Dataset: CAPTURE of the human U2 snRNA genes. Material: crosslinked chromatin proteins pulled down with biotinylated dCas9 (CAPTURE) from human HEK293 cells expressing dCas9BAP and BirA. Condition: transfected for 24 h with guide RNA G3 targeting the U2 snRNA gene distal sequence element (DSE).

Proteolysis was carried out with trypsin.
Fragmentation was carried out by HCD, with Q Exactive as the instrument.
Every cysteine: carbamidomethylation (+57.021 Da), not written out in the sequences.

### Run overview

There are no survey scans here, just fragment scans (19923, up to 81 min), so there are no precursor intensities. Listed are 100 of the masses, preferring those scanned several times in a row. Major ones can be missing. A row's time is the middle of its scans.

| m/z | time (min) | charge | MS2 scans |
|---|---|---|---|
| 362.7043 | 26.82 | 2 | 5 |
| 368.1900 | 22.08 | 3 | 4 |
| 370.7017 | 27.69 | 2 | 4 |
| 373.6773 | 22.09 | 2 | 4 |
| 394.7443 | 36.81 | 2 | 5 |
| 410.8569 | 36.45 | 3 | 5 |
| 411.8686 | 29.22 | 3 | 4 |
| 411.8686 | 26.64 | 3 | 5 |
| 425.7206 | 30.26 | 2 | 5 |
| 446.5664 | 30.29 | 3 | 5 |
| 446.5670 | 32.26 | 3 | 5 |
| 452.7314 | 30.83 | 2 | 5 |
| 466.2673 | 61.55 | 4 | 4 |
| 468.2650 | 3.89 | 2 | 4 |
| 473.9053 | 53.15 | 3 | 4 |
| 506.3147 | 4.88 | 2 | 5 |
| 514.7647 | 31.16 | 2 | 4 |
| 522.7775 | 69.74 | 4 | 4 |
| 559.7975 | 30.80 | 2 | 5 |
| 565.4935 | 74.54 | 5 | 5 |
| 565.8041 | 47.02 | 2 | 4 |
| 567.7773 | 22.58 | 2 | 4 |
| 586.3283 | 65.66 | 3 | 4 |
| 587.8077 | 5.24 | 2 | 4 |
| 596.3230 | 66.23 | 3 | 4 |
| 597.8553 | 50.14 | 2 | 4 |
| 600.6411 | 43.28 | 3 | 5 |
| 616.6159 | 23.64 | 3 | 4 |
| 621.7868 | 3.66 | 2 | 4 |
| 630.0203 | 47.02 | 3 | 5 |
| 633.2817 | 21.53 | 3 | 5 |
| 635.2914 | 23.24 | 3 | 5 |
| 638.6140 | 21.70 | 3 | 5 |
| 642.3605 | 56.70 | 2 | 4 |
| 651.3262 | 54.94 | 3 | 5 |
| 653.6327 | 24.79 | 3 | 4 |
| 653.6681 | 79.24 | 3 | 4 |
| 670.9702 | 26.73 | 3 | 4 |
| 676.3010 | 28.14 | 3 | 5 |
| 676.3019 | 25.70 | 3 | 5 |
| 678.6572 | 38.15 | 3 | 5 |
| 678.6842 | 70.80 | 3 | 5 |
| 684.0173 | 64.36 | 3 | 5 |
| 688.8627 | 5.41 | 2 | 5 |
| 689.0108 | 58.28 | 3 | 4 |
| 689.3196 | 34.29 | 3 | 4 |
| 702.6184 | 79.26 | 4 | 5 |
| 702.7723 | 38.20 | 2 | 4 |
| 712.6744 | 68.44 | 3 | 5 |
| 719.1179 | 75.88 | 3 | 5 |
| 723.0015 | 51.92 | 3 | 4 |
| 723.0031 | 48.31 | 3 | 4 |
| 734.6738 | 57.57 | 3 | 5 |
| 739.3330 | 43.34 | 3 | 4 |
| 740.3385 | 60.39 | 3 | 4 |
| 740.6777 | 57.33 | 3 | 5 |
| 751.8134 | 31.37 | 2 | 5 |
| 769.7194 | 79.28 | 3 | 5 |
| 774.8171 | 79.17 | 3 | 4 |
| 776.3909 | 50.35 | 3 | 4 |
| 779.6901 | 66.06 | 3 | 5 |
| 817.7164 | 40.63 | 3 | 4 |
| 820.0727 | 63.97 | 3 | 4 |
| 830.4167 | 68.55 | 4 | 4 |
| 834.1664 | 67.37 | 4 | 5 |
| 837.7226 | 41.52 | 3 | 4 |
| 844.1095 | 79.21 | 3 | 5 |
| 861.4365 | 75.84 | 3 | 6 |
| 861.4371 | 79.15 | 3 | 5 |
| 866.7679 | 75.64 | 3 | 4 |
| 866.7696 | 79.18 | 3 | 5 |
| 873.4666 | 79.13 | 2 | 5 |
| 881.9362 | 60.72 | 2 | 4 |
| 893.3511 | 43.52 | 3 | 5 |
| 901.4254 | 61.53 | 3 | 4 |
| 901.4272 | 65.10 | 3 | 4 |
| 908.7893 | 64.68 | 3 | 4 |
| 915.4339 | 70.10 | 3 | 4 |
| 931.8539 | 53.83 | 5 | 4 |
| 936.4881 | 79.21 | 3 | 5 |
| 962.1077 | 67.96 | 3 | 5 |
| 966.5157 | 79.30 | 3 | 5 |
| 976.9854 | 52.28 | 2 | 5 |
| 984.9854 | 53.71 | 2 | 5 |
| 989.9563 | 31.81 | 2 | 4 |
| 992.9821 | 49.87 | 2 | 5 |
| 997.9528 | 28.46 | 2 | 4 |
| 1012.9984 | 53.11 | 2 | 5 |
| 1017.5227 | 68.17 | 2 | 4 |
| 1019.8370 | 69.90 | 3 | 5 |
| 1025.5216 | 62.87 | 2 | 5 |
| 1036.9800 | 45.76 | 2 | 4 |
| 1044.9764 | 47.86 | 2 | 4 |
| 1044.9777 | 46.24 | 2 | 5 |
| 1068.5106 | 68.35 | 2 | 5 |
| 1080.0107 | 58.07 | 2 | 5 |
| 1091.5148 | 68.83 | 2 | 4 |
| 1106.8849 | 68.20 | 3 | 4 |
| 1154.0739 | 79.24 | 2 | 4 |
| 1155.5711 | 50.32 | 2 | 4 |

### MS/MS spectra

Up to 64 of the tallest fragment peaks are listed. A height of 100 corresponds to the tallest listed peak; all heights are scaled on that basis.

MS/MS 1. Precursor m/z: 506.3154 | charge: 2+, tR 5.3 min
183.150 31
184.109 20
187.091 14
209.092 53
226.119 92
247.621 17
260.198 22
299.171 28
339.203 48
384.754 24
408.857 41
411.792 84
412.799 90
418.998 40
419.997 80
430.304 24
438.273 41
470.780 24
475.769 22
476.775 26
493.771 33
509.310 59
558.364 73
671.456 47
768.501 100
Fragment annotation:
260.20  y2
430.30  y4
558.36  y6
768.50  y8
384.75  y8(2+)
226.12  b2-H2O
299.17  int. GAVA
339.20  int. PLGA
438.27  int. PLGAV
509.31  int. PLGAVA
Assignment: DKPLGAVALK
Reliability: confident

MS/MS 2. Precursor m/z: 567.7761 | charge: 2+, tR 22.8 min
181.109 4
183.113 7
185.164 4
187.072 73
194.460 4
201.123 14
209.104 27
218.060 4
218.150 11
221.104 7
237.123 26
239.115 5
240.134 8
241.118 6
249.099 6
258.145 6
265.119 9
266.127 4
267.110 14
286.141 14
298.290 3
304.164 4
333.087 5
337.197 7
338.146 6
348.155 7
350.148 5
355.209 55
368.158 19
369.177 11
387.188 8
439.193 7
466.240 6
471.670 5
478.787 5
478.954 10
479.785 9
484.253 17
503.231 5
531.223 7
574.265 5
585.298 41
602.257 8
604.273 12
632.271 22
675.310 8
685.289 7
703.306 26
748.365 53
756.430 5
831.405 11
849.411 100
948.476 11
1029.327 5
Fragment annotation:
218.15  y2
355.21  y3
484.25  y4
585.30  y5
748.37  y6
849.41  y7
948.48  y8
187.07  b2
286.14  b3
387.19  b4
201.12  y2-NH3
337.20  y3-H2O
466.24  y4-H2O
831.41  y7-H2O
369.18  b4-H2O
258.15  a3
181.11  int. HA-CO
209.10  int. HA
237.12  int. TY-CO
239.12  int. EH-CO
249.10  int. EH-H2O
265.12  int. TY
267.11  int. EH
338.15  int. EHA
350.15  int. TEH-H2O
368.16  int. TEH
439.19  int. TEHA
531.22  int. YTEH
Assignment: DAVTYTEHAK
Reliability: confident

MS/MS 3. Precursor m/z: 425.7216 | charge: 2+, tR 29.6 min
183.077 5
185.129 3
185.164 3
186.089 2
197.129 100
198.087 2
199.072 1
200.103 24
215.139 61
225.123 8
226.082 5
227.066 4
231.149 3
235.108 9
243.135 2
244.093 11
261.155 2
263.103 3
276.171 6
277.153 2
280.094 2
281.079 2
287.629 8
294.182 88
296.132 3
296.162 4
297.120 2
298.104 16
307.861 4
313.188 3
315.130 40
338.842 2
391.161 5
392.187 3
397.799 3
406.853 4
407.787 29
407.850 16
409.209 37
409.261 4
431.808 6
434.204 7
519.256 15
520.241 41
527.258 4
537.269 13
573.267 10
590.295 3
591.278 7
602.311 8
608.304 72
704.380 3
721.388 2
Fragment annotation:
294.18  y2
409.21  y3
537.27  y4
608.30  y5
721.39  y6
243.14  b2
276.17  y2-H2O
277.15  y2-NH3
392.19  y3-NH3
519.26  y4-H2O
520.24  y4-NH3
590.30  y5-H2O
591.28  y5-NH3
225.12  b2-H2O
296.16  b3-H2O
215.14  a2
185.13  int. IA
200.10  int. AQ
235.11  int. DF-CO
244.09  int. QD
263.10  int. DF
313.19  int. IAQ
315.13  int. AQD
391.16  int. QDF
Assignment: EIAQDFK
Reliability: confident

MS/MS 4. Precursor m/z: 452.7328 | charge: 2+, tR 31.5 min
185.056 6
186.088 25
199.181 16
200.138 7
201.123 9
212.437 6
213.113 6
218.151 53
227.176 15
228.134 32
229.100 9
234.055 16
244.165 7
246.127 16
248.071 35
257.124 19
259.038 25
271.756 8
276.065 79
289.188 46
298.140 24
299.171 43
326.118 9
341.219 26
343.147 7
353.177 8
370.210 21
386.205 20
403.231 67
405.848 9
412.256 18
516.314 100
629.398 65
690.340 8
Fragment annotation:
218.15  y2
289.19  y3
403.23  y4
516.31  y5
629.40  y6
276.07  b2
200.14  y2-H2O
201.12  y2-NH3
386.21  y4-NH3
248.07  a2
186.09  int. NA
199.18  int. LI-CO
227.18  int. LI
228.13  int. IN
257.12  int. NAA
299.17  int. INA
341.22  int. LIN
370.21  int. INAA
412.26  int. LINA
Assignment: DCLINAAK
Reliability: confident

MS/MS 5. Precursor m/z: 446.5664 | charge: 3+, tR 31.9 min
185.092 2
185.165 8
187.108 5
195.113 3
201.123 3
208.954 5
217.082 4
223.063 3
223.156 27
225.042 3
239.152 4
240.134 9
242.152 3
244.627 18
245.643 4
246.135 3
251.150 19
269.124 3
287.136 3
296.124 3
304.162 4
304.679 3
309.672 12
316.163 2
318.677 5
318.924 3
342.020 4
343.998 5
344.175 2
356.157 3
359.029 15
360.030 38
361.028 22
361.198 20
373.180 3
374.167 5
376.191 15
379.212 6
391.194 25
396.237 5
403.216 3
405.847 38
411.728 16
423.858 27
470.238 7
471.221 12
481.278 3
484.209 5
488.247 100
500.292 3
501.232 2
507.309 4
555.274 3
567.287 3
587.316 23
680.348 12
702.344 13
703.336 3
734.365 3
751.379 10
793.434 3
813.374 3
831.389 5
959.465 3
Fragment annotation:
304.16  y2
391.19  y3
488.25  y4
244.63  y4(2+)
587.32  y5
702.34  y6
831.39  y7
251.15  b2
379.21  b3
507.31  b4
318.68  b5(2+)
751.38  b6
376.19  b6(2+)
287.14  y2-NH3
373.18  y3-H2O
374.17  y3-NH3
470.24  y4-H2O
471.22  y4-NH3
813.37  y7-H2O
361.20  b3-H2O
245.64  b4-NH3(2+)
309.67  b5-H2O(2+)
223.16  a2
185.09  int. PS
217.08  int. SE
242.15  int. IQ
501.23  int. QKED
Assignment: HIQKEDVPSER
Reliability: confident

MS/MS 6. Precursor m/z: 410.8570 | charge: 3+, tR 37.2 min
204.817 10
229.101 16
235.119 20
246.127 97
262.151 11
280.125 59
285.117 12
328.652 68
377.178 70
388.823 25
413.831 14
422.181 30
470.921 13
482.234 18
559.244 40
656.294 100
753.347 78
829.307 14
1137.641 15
Fragment annotation:
262.15  y2
422.18  y3
559.24  y4
280.13  y4(2+)
656.29  y5
328.65  y5(2+)
753.35  y6
377.18  y6(2+)
235.12  int. PH
Assignment: GFCLPPHCSR
Reliability: confident

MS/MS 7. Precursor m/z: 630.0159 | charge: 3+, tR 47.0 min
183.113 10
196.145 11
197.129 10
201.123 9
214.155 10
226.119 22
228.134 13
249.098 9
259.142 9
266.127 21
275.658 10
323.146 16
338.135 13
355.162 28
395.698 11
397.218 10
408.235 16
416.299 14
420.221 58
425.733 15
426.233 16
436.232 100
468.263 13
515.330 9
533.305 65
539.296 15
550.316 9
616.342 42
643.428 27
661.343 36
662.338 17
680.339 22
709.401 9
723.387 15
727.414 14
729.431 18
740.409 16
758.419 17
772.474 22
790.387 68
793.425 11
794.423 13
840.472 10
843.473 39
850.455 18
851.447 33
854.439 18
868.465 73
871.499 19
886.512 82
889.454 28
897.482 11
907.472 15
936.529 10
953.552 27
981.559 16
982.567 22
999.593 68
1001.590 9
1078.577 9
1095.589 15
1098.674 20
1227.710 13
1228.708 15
Fragment annotation:
420.22  y4
533.31  y5
680.34  y6
793.43  y7
397.22  y7(2+)
907.47  y8
539.30  y10(2+)
740.41  b7
868.47  b9
981.56  b10
1095.59  b11
259.14  y2-NH3
616.34  y6-CH4SO
662.34  y6-H2O
729.43  y7-CH4SO
843.47  y8-CH4SO
889.45  y8-H2O
468.26  b4-NH3
723.39  b7-NH3
794.42  b8-NH3
850.46  b9-H2O
851.45  b9-NH3
425.73  b9-H2O(2+)
1078.58  b11-NH3
214.16  a2
840.47  a9
953.55  a10
426.23  b9-H2O(2+) M+1
Assignment: QISRPSAAGINLM(ox)IGSTR
Reliability: fairly confident

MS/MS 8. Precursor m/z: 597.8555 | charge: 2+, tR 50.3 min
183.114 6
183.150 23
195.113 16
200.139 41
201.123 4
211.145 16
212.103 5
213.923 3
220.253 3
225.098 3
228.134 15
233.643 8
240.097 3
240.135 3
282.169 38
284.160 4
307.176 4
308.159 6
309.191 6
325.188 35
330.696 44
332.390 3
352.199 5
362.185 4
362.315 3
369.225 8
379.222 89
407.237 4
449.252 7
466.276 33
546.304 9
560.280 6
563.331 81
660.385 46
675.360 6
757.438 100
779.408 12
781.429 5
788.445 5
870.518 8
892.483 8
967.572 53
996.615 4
Fragment annotation:
369.23  y3
466.28  y4
563.33  y5
282.17  y5(2+)
660.39  y6
330.70  y6(2+)
757.44  y7
379.22  y7(2+)
870.52  y8
967.57  y9
228.13  b2
325.19  b3
352.20  y3-NH3
449.25  y4-NH3
546.30  y5-NH3
307.18  b3-H2O
308.16  b3-NH3
200.14  a2
183.15  int. LP-CO
195.11  int. PP
211.15  int. LP
Assignment: NLPLPPPPPPR
Reliability: confident

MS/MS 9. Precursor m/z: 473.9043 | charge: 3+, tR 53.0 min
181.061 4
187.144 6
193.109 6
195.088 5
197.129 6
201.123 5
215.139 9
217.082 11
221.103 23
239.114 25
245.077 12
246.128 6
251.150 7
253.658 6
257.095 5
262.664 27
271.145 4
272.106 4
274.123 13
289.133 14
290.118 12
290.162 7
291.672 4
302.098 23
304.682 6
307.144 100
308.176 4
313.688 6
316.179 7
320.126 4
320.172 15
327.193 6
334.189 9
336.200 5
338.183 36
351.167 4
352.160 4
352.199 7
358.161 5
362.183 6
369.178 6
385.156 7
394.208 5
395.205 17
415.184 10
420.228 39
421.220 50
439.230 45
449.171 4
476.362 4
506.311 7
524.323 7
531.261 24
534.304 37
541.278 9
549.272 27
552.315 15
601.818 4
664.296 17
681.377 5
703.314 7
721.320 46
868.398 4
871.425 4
Fragment annotation:
307.14  y2
420.23  y3
549.27  y4
664.30  y5
721.32  y6
201.12  b2
338.18  b3
439.23  b4
552.32  b5
871.43  b8
289.13  y2-H2O
290.12  y2-NH3
531.26  y4-H2O
703.31  y6-H2O
352.16  y6-H2O(2+)
320.17  b3-H2O
421.22  b4-H2O
534.30  b5-H2O
681.38  b6-H2O
524.32  a5
187.14  int. TL-CO
197.13  int. TL-H2O
215.14  int. TL
217.08  int. DE-CO
221.10  int. HT-H2O
239.11  int. HT
245.08  int. DE
246.13  int. LC-CO
251.15  int. LH
274.12  int. LC
302.10  int. GDE
320.13  int. FGD
334.19  int. LHT-H2O
352.20  int. LHT
358.16  int. DEL
415.18  int. GDEL
449.17  int. FGDE
Assignment: SLHTLFGDELCK
Reliability: confident

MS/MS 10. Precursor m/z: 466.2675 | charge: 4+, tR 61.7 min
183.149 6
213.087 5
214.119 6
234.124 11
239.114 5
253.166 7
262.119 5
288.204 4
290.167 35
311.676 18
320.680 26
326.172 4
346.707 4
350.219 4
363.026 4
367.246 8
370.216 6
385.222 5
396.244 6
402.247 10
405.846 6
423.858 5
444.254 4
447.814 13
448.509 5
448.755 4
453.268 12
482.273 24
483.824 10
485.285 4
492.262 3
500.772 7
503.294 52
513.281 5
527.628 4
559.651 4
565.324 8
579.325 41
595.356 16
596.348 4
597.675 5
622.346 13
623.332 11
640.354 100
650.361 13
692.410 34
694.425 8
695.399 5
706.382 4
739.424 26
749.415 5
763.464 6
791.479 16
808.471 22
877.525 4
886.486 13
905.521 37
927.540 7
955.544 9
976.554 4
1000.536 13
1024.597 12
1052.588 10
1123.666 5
Fragment annotation:
288.20  y2
402.25  y3
503.29  y4
640.35  y5
320.68  y5(2+)
214.12  y5(3+)
739.42  y6
370.22  y6(2+)
886.49  y7
1000.54  y8
500.77  y8(2+)
527.63  y13(3+)
565.32  y14(3+)
597.68  y15(3+)
448.51  y15(4+)
650.36  b6
976.55  b9
385.22  y3-NH3
485.29  y4-H2O
622.35  y5-H2O
623.33  y5-NH3
311.68  y5-H2O(2+)
492.26  y8-NH3(2+)
213.09  int. PD
234.12  int. NF-CO
239.11  int. HT
262.12  int. NF
326.17  int. PDI
367.25  int. PIR
482.27  int. IRPD
579.33  int. PIRPD
692.41  int. PIRPDI
448.76  y15(4+) M+1
Assignment: APIRPDIVNFVHTNLR
Reliability: confident

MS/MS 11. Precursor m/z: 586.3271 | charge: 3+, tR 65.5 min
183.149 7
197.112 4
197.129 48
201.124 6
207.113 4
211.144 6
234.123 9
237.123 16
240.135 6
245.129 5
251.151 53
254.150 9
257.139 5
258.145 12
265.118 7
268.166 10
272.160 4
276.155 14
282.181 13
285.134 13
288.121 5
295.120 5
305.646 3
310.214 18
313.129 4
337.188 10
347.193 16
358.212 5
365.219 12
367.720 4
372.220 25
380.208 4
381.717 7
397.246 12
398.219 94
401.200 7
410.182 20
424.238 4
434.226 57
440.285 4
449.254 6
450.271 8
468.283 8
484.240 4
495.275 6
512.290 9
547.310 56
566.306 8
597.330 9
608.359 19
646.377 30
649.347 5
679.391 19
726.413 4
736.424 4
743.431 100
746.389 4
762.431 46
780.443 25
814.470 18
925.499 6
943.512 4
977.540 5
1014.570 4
Fragment annotation:
276.16  y2
347.19  y3
434.23  y4
547.31  y5
646.38  y6
743.43  y7
372.22  y7(2+)
814.47  y8
977.54  y9
251.15  b2
398.22  b3
495.28  b4
608.36  b5
679.39  b6
780.44  b7
943.51  b8
258.15  y2-H2O
566.31  y11-H2O(2+)
380.21  b3-H2O
762.43  b7-H2O
381.72  b7-H2O(2+)
925.50  b8-H2O
183.15  int. PL-CO
197.13  int. PV
201.12  int. IS
211.14  int. PL
237.12  int. TY-CO
245.13  int. FP
254.15  int. ISA-H2O
257.14  int. HF-CO
265.12  int. TY
268.17  int. APV
272.16  int. ISA
282.18  int. PLA
285.13  int. HF
288.12  int. SAE
310.21  int. PVI
358.21  int. FPL
397.25  int. PVIS
468.28  int. PVISA
597.33  int. PVISAE
Assignment: IHFPLATYAPVISAEK
Reliability: confident

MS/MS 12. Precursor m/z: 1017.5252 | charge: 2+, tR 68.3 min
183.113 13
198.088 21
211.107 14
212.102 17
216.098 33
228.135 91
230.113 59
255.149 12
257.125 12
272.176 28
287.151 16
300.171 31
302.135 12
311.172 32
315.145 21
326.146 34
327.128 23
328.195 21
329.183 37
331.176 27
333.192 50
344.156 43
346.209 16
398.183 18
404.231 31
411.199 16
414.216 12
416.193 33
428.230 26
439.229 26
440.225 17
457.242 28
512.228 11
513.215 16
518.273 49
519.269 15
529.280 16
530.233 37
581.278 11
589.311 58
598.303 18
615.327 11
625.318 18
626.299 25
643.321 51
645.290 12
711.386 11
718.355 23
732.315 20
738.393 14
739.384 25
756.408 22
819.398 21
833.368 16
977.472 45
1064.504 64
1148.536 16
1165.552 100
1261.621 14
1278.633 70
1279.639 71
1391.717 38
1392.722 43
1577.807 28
Fragment annotation:
333.19  y2
404.23  y3
518.27  y4
589.31  y5
718.36  y6
819.40  y7
977.47  y9
1064.50  y10
1165.55  y11
1278.63  y12
1391.72  y13
1577.81  y14
228.14  b2
329.18  b3
457.24  b4
643.32  b5
756.41  b6
1148.54  y11-NH3
1261.62  y12-NH3
211.11  b2-NH3
311.17  b3-H2O
439.23  b4-H2O
625.32  b5-H2O
626.30  b5-NH3
738.39  b6-H2O
739.38  b6-NH3
615.33  a5
198.09  int. NT-H2O
212.10  int. TQ-H2O
216.10  int. NT
230.11  int. TQ
257.13  int. ANA
272.18  int. WL-CO
287.15  int. QW-CO
300.17  int. WL
302.14  int. TEA
315.15  int. QW
326.15  int. NTQ-H2O
344.16  int. NTQ
398.18  int. TQW-H2O
416.19  int. TQW
428.23  int. QWL
529.28  int. TQWL
530.23  int. NTQW
1279.64  y12 M+1
1392.72  y13 M+1
Assignment: INTQWLLTSGTTEANAWK
Reliability: confident

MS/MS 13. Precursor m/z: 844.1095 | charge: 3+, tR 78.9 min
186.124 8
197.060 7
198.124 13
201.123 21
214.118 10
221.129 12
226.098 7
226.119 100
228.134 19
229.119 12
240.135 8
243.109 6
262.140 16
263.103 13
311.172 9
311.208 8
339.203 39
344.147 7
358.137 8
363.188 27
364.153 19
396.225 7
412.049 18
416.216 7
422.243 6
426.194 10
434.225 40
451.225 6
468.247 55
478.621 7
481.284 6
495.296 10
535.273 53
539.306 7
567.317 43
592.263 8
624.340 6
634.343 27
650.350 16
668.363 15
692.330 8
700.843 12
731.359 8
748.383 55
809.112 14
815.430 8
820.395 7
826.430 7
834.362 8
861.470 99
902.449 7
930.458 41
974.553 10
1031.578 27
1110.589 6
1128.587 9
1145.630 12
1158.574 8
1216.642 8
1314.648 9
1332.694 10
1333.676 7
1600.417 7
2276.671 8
Fragment annotation:
262.14  y2
363.19  y3
434.23  y4
535.27  y5
634.34  y6
748.38  y7
861.47  y8
974.55  y9
1031.58  y10
1145.63  y11
1216.64  y12
495.30  b5
624.34  b6
1314.65  b12
416.22  y4-H2O
731.36  y7-NH3
1128.59  y11-NH3
243.11  int. ANG
339.20  int. PQI
344.15  int. DID
358.14  int. DANG
364.15  int. TFD
468.25  int. PQIE
567.32  int. PQIEV
668.36  int. PQIEVT
Assignment: GVPQIEVTFDIDANGILNVTATDK
Reliability: confident

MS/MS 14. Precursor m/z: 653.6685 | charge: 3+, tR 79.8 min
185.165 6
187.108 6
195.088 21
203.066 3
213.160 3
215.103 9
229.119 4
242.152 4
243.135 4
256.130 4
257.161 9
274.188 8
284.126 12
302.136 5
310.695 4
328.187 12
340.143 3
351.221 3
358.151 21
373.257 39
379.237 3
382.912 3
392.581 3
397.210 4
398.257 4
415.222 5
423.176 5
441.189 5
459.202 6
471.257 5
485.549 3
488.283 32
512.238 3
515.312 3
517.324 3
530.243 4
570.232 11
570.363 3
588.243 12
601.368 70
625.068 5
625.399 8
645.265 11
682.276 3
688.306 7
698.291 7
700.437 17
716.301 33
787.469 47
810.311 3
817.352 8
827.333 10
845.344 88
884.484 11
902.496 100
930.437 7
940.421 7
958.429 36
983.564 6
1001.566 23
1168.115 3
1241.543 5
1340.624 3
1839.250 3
Fragment annotation:
274.19  y2
373.26  y3
488.28  y4
601.37  y5
700.44  y6
787.47  y7
902.50  y8
1001.57  y9
195.09  b2
358.15  b3
459.20  b4
588.24  b5
645.27  b6
716.30  b7
845.34  b8
423.18  b8(2+)
958.43  b9
257.16  y2-NH3
471.26  y4-NH3
884.48  y8-H2O
983.56  y9-H2O
340.14  b3-H2O
441.19  b4-H2O
570.23  b5-H2O
698.29  b7-H2O
827.33  b8-H2O
940.42  b9-H2O
1241.54  b12-H2O
1340.62  b13-H2O
688.31  a7
817.35  a8
930.44  a9
185.17  int. LV-CO
187.11  int. SV
203.07  int. DS
213.16  int. LV
215.10  int. VD
229.12  int. LD
243.14  int. EL
284.13  int. VDS-H2O
302.14  int. VDS
328.19  int. LVD
415.22  int. LVDS
Assignment: GHYTEGAELVDSVLDVVR
Reliability: confident

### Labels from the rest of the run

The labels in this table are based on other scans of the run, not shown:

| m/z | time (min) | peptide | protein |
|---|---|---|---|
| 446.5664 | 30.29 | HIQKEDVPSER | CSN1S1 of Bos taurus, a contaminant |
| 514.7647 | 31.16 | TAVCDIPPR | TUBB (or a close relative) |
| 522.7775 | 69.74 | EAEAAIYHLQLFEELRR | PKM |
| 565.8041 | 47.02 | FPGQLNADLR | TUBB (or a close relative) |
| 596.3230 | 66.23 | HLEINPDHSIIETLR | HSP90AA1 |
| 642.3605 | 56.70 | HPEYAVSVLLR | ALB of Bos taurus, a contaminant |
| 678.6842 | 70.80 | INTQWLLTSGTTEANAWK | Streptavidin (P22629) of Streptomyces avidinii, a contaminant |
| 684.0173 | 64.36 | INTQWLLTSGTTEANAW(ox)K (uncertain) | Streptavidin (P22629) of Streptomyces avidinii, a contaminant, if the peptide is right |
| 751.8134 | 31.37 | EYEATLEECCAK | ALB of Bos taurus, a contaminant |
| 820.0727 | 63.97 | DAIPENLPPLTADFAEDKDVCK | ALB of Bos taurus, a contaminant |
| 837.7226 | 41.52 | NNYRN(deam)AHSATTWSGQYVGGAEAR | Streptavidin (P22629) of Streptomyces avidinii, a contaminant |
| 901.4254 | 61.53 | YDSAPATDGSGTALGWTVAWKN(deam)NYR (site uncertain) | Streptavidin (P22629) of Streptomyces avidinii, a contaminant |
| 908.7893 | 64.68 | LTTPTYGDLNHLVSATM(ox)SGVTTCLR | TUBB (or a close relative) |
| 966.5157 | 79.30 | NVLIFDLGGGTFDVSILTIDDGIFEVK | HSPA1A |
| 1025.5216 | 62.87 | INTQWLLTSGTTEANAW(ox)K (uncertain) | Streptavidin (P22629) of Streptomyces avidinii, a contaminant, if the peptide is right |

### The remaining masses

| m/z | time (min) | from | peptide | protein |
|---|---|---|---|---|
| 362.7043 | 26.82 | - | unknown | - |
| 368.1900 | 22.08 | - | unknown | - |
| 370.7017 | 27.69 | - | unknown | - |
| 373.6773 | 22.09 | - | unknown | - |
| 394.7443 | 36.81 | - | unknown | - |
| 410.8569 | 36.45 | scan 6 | GFCLPPHCSR | CKB |
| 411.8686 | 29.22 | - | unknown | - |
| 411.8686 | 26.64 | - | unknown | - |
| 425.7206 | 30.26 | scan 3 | EIAQDFK | H3C1 (or a close relative) |
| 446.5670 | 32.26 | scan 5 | HIQKEDVPSER | CSN1S1 of Bos taurus, a contaminant |
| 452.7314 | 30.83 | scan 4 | DCLINAAK | TCP1 |
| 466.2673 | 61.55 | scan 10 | APIRPDIVNFVHTNLR | RPL4 |
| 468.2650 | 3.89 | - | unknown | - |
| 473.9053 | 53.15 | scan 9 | SLHTLFGDELCK | ALB of Bos taurus, a contaminant |
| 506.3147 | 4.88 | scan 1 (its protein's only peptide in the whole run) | DKPLGAVALK | malE (rests on one peptide) |
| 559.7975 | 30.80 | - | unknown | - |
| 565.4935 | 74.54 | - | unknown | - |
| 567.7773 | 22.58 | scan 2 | DAVTYTEHAK | H4C1 |
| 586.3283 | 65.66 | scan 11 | IHFPLATYAPVISAEK | TUBA1A (or a close relative) |
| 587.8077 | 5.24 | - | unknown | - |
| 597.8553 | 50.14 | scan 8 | NLPLPPPPPPR | HNRNPK |
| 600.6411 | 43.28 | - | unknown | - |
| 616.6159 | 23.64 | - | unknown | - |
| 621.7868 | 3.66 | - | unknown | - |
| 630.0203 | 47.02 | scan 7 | QISRPSAAGINLM(ox)IGSTR | DHX9 |
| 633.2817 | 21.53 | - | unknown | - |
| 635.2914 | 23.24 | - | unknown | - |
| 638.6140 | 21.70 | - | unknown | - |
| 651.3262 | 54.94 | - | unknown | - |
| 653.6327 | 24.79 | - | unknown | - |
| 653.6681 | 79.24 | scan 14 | GHYTEGAELVDSVLDVVR | TUBB (or a close relative) |
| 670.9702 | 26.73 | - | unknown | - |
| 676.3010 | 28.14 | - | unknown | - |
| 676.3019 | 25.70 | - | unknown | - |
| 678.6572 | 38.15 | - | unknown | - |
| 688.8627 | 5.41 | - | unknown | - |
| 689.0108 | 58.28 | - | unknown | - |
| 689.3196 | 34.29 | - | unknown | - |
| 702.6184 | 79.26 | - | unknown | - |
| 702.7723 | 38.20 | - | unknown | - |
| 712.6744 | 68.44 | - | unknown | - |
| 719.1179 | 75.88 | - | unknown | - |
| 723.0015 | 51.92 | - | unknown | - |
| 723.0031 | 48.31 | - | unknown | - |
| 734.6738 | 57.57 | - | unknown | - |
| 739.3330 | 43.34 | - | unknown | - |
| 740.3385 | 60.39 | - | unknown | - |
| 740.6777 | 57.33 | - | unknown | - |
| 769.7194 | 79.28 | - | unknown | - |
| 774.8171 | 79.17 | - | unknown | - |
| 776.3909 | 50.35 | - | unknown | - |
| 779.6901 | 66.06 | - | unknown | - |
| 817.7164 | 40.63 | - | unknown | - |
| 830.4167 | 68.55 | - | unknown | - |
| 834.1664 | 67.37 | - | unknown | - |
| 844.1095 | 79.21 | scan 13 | GVPQIEVTFDIDANGILNVTATDK | HSPA1A (or a close relative) |
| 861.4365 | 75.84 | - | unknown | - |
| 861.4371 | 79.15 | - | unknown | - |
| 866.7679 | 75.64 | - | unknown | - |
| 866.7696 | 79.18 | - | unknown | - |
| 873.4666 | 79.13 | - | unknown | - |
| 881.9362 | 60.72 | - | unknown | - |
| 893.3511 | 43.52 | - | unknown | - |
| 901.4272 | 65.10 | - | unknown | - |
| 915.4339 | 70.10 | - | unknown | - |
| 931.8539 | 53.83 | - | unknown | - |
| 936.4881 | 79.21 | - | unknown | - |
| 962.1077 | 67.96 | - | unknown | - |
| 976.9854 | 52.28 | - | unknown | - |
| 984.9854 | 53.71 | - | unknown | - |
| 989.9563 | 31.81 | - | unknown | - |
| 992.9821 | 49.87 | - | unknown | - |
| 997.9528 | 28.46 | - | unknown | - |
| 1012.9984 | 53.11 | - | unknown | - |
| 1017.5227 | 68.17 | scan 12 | INTQWLLTSGTTEANAWK | Streptavidin (P22629) of Streptomyces avidinii, a contaminant |
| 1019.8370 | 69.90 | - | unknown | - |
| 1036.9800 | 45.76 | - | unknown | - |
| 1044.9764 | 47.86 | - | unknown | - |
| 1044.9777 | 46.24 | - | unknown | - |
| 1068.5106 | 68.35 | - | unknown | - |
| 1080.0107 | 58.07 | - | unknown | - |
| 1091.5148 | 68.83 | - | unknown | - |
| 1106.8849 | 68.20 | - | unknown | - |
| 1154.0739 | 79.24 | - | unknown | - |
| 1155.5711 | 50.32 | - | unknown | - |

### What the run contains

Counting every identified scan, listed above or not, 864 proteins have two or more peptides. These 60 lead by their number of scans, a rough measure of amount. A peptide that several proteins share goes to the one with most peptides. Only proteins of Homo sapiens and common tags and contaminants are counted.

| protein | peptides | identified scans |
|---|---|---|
| Streptavidin (P22629, Streptomyces avidinii), a common contaminant | 37 | 466 |
| Albumin (ALB, P02769, Bos taurus), a common contaminant | 41 | 227 |
| DNA-dependent protein kinase catalytic subunit (PRKDC, P78527) | 112 | 143 |
| Cytoplasmic dynein 1 heavy chain 1 (DYNC1H1, Q14204) | 109 | 135 |
| Tubulin beta chain (TUBB, P07437) | 28 | 101 |
| Elongation factor 2 (EEF2, P13639) | 39 | 91 |
| Acetyl-CoA carboxylase 1 (ACACA, Q13085) | 64 | 90 |
| Fatty acid synthase (FASN, P49327) | 65 | 84 |
| Tubulin alpha-1A chain (TUBA1A, Q71U36) (or a close relative) | 22 | 74 |
| ATP-dependent RNA helicase A (DHX9, Q08211) | 40 | 70 |
| Clathrin heavy chain 1 (CLTC, Q00610) | 49 | 69 |
| Heat shock 70 kDa protein 1A (HSPA1A, P0DMV8) | 30 | 66 |
| Heat shock protein HSP 90-alpha (HSP90AA1, P07900) | 35 | 65 |
| Actin, cytoplasmic 1 (ACTB, P60709) | 22 | 59 |
| Pre-mRNA-processing-splicing factor 8 (PRPF8, Q6P2Q9) | 42 | 46 |
| ATP-citrate synthase (ACLY, P53396) | 32 | 45 |
| Exportin-1 (XPO1, O14980) | 30 | 45 |
| Heat shock cognate 71 kDa protein (HSPA8, P11142) | 24 | 45 |
| Histone H2B type 1-C/E/F/G/I (H2BC4, P62807) (or a close relative) | 12 | 44 |
| Elongation factor 1-alpha 1 (EEF1A1, P68104) (or a close relative) | 17 | 41 |
| Alpha-S1-casein (CSN1S1, P02662, Bos taurus), a common contaminant | 7 | 41 |
| Histone H4 (H4C1, P62805) | 13 | 40 |
| Cullin-associated NEDD8-dissociated protein 1 (CAND1, Q86VP6) | 36 | 39 |
| Heterogeneous nuclear ribonucleoprotein U (HNRNPU, Q00839) | 22 | 39 |
| Isoleucine--tRNA ligase, cytoplasmic (IARS1, P41252) | 30 | 38 |
| Poly [ADP-ribose] polymerase 1 (PARP1, P09874) | 29 | 38 |
| C-1-tetrahydrofolate synthase, cytoplasmic (MTHFD1, P11586) | 32 | 37 |
| Myosin-9 (MYH9, P35579) | 29 | 36 |
| T-complex protein 1 subunit eta (CCT7, Q99832) | 24 | 36 |
| Importin-5 (IPO5, O00410) | 22 | 36 |
| Large ribosomal subunit protein uL4 (RPL4, P36578) | 20 | 36 |
| Elongation factor 1-gamma (EEF1G, P26641) | 17 | 36 |
| T-complex protein 1 subunit theta (CCT8, P50990) | 27 | 35 |
| Glutamine--tRNA ligase (QARS1, P47897) | 31 | 34 |
| Ubiquitin-like modifier-activating enzyme 1 (UBA1, P22314) | 26 | 34 |
| T-complex protein 1 subunit beta (CCT2, P78371) | 23 | 34 |
| Heat shock protein HSP 90-beta (HSP90AB1, P08238) | 18 | 34 |
| Nuclear pore complex protein Nup205 (NUP205, Q92621) | 32 | 33 |
| Pyruvate kinase PKM (PKM, P14618) | 21 | 33 |
| Filamin-A (FLNA, P21333) | 31 | 32 |
| Exportin-2 (CSE1L, P55060) | 25 | 32 |
| Splicing factor 3B subunit 1 (SF3B1, O75533) | 24 | 32 |
| Glycogen phosphorylase, liver form (PYGL, P06737) | 26 | 31 |
| T-complex protein 1 subunit alpha (TCP1, P17987) | 26 | 31 |
| T-complex protein 1 subunit gamma (CCT3, P49368) | 23 | 31 |
| Importin subunit beta-1 (KPNB1, Q14974) | 22 | 31 |
| Multifunctional protein CAD (CAD, P27708) | 27 | 30 |
| Creatine kinase B-type (CKB, P12277) | 15 | 30 |
| T-complex protein 1 subunit delta (CCT4, P50991) | 24 | 29 |
| T-complex protein 1 subunit epsilon (CCT5, P48643) | 21 | 29 |
| Alpha-enolase (ENO1, P06733) | 21 | 29 |
| Eukaryotic initiation factor 4A-I (EIF4A1, P60842) | 17 | 29 |
| Histone H3.1 (H3C1, P68431) (or a close relative) | 10 | 29 |
| Phosphoglycerate kinase 1 (PGK1, P00558) | 18 | 27 |
| Coatomer subunit alpha (COPA, P53621) | 25 | 26 |
| Transketolase (TKT, P29401) | 18 | 26 |
| D-3-phosphoglycerate dehydrogenase (PHGDH, O43175) | 18 | 26 |
| Heterogeneous nuclear ribonucleoprotein K (HNRNPK, P61978) | 15 | 26 |
| Stalled ribosome sensor GCN1 (GCN1, Q92616) | 25 | 25 |
| Peroxisomal multifunctional enzyme type 2 (HSD17B4, P51659) | 23 | 25 |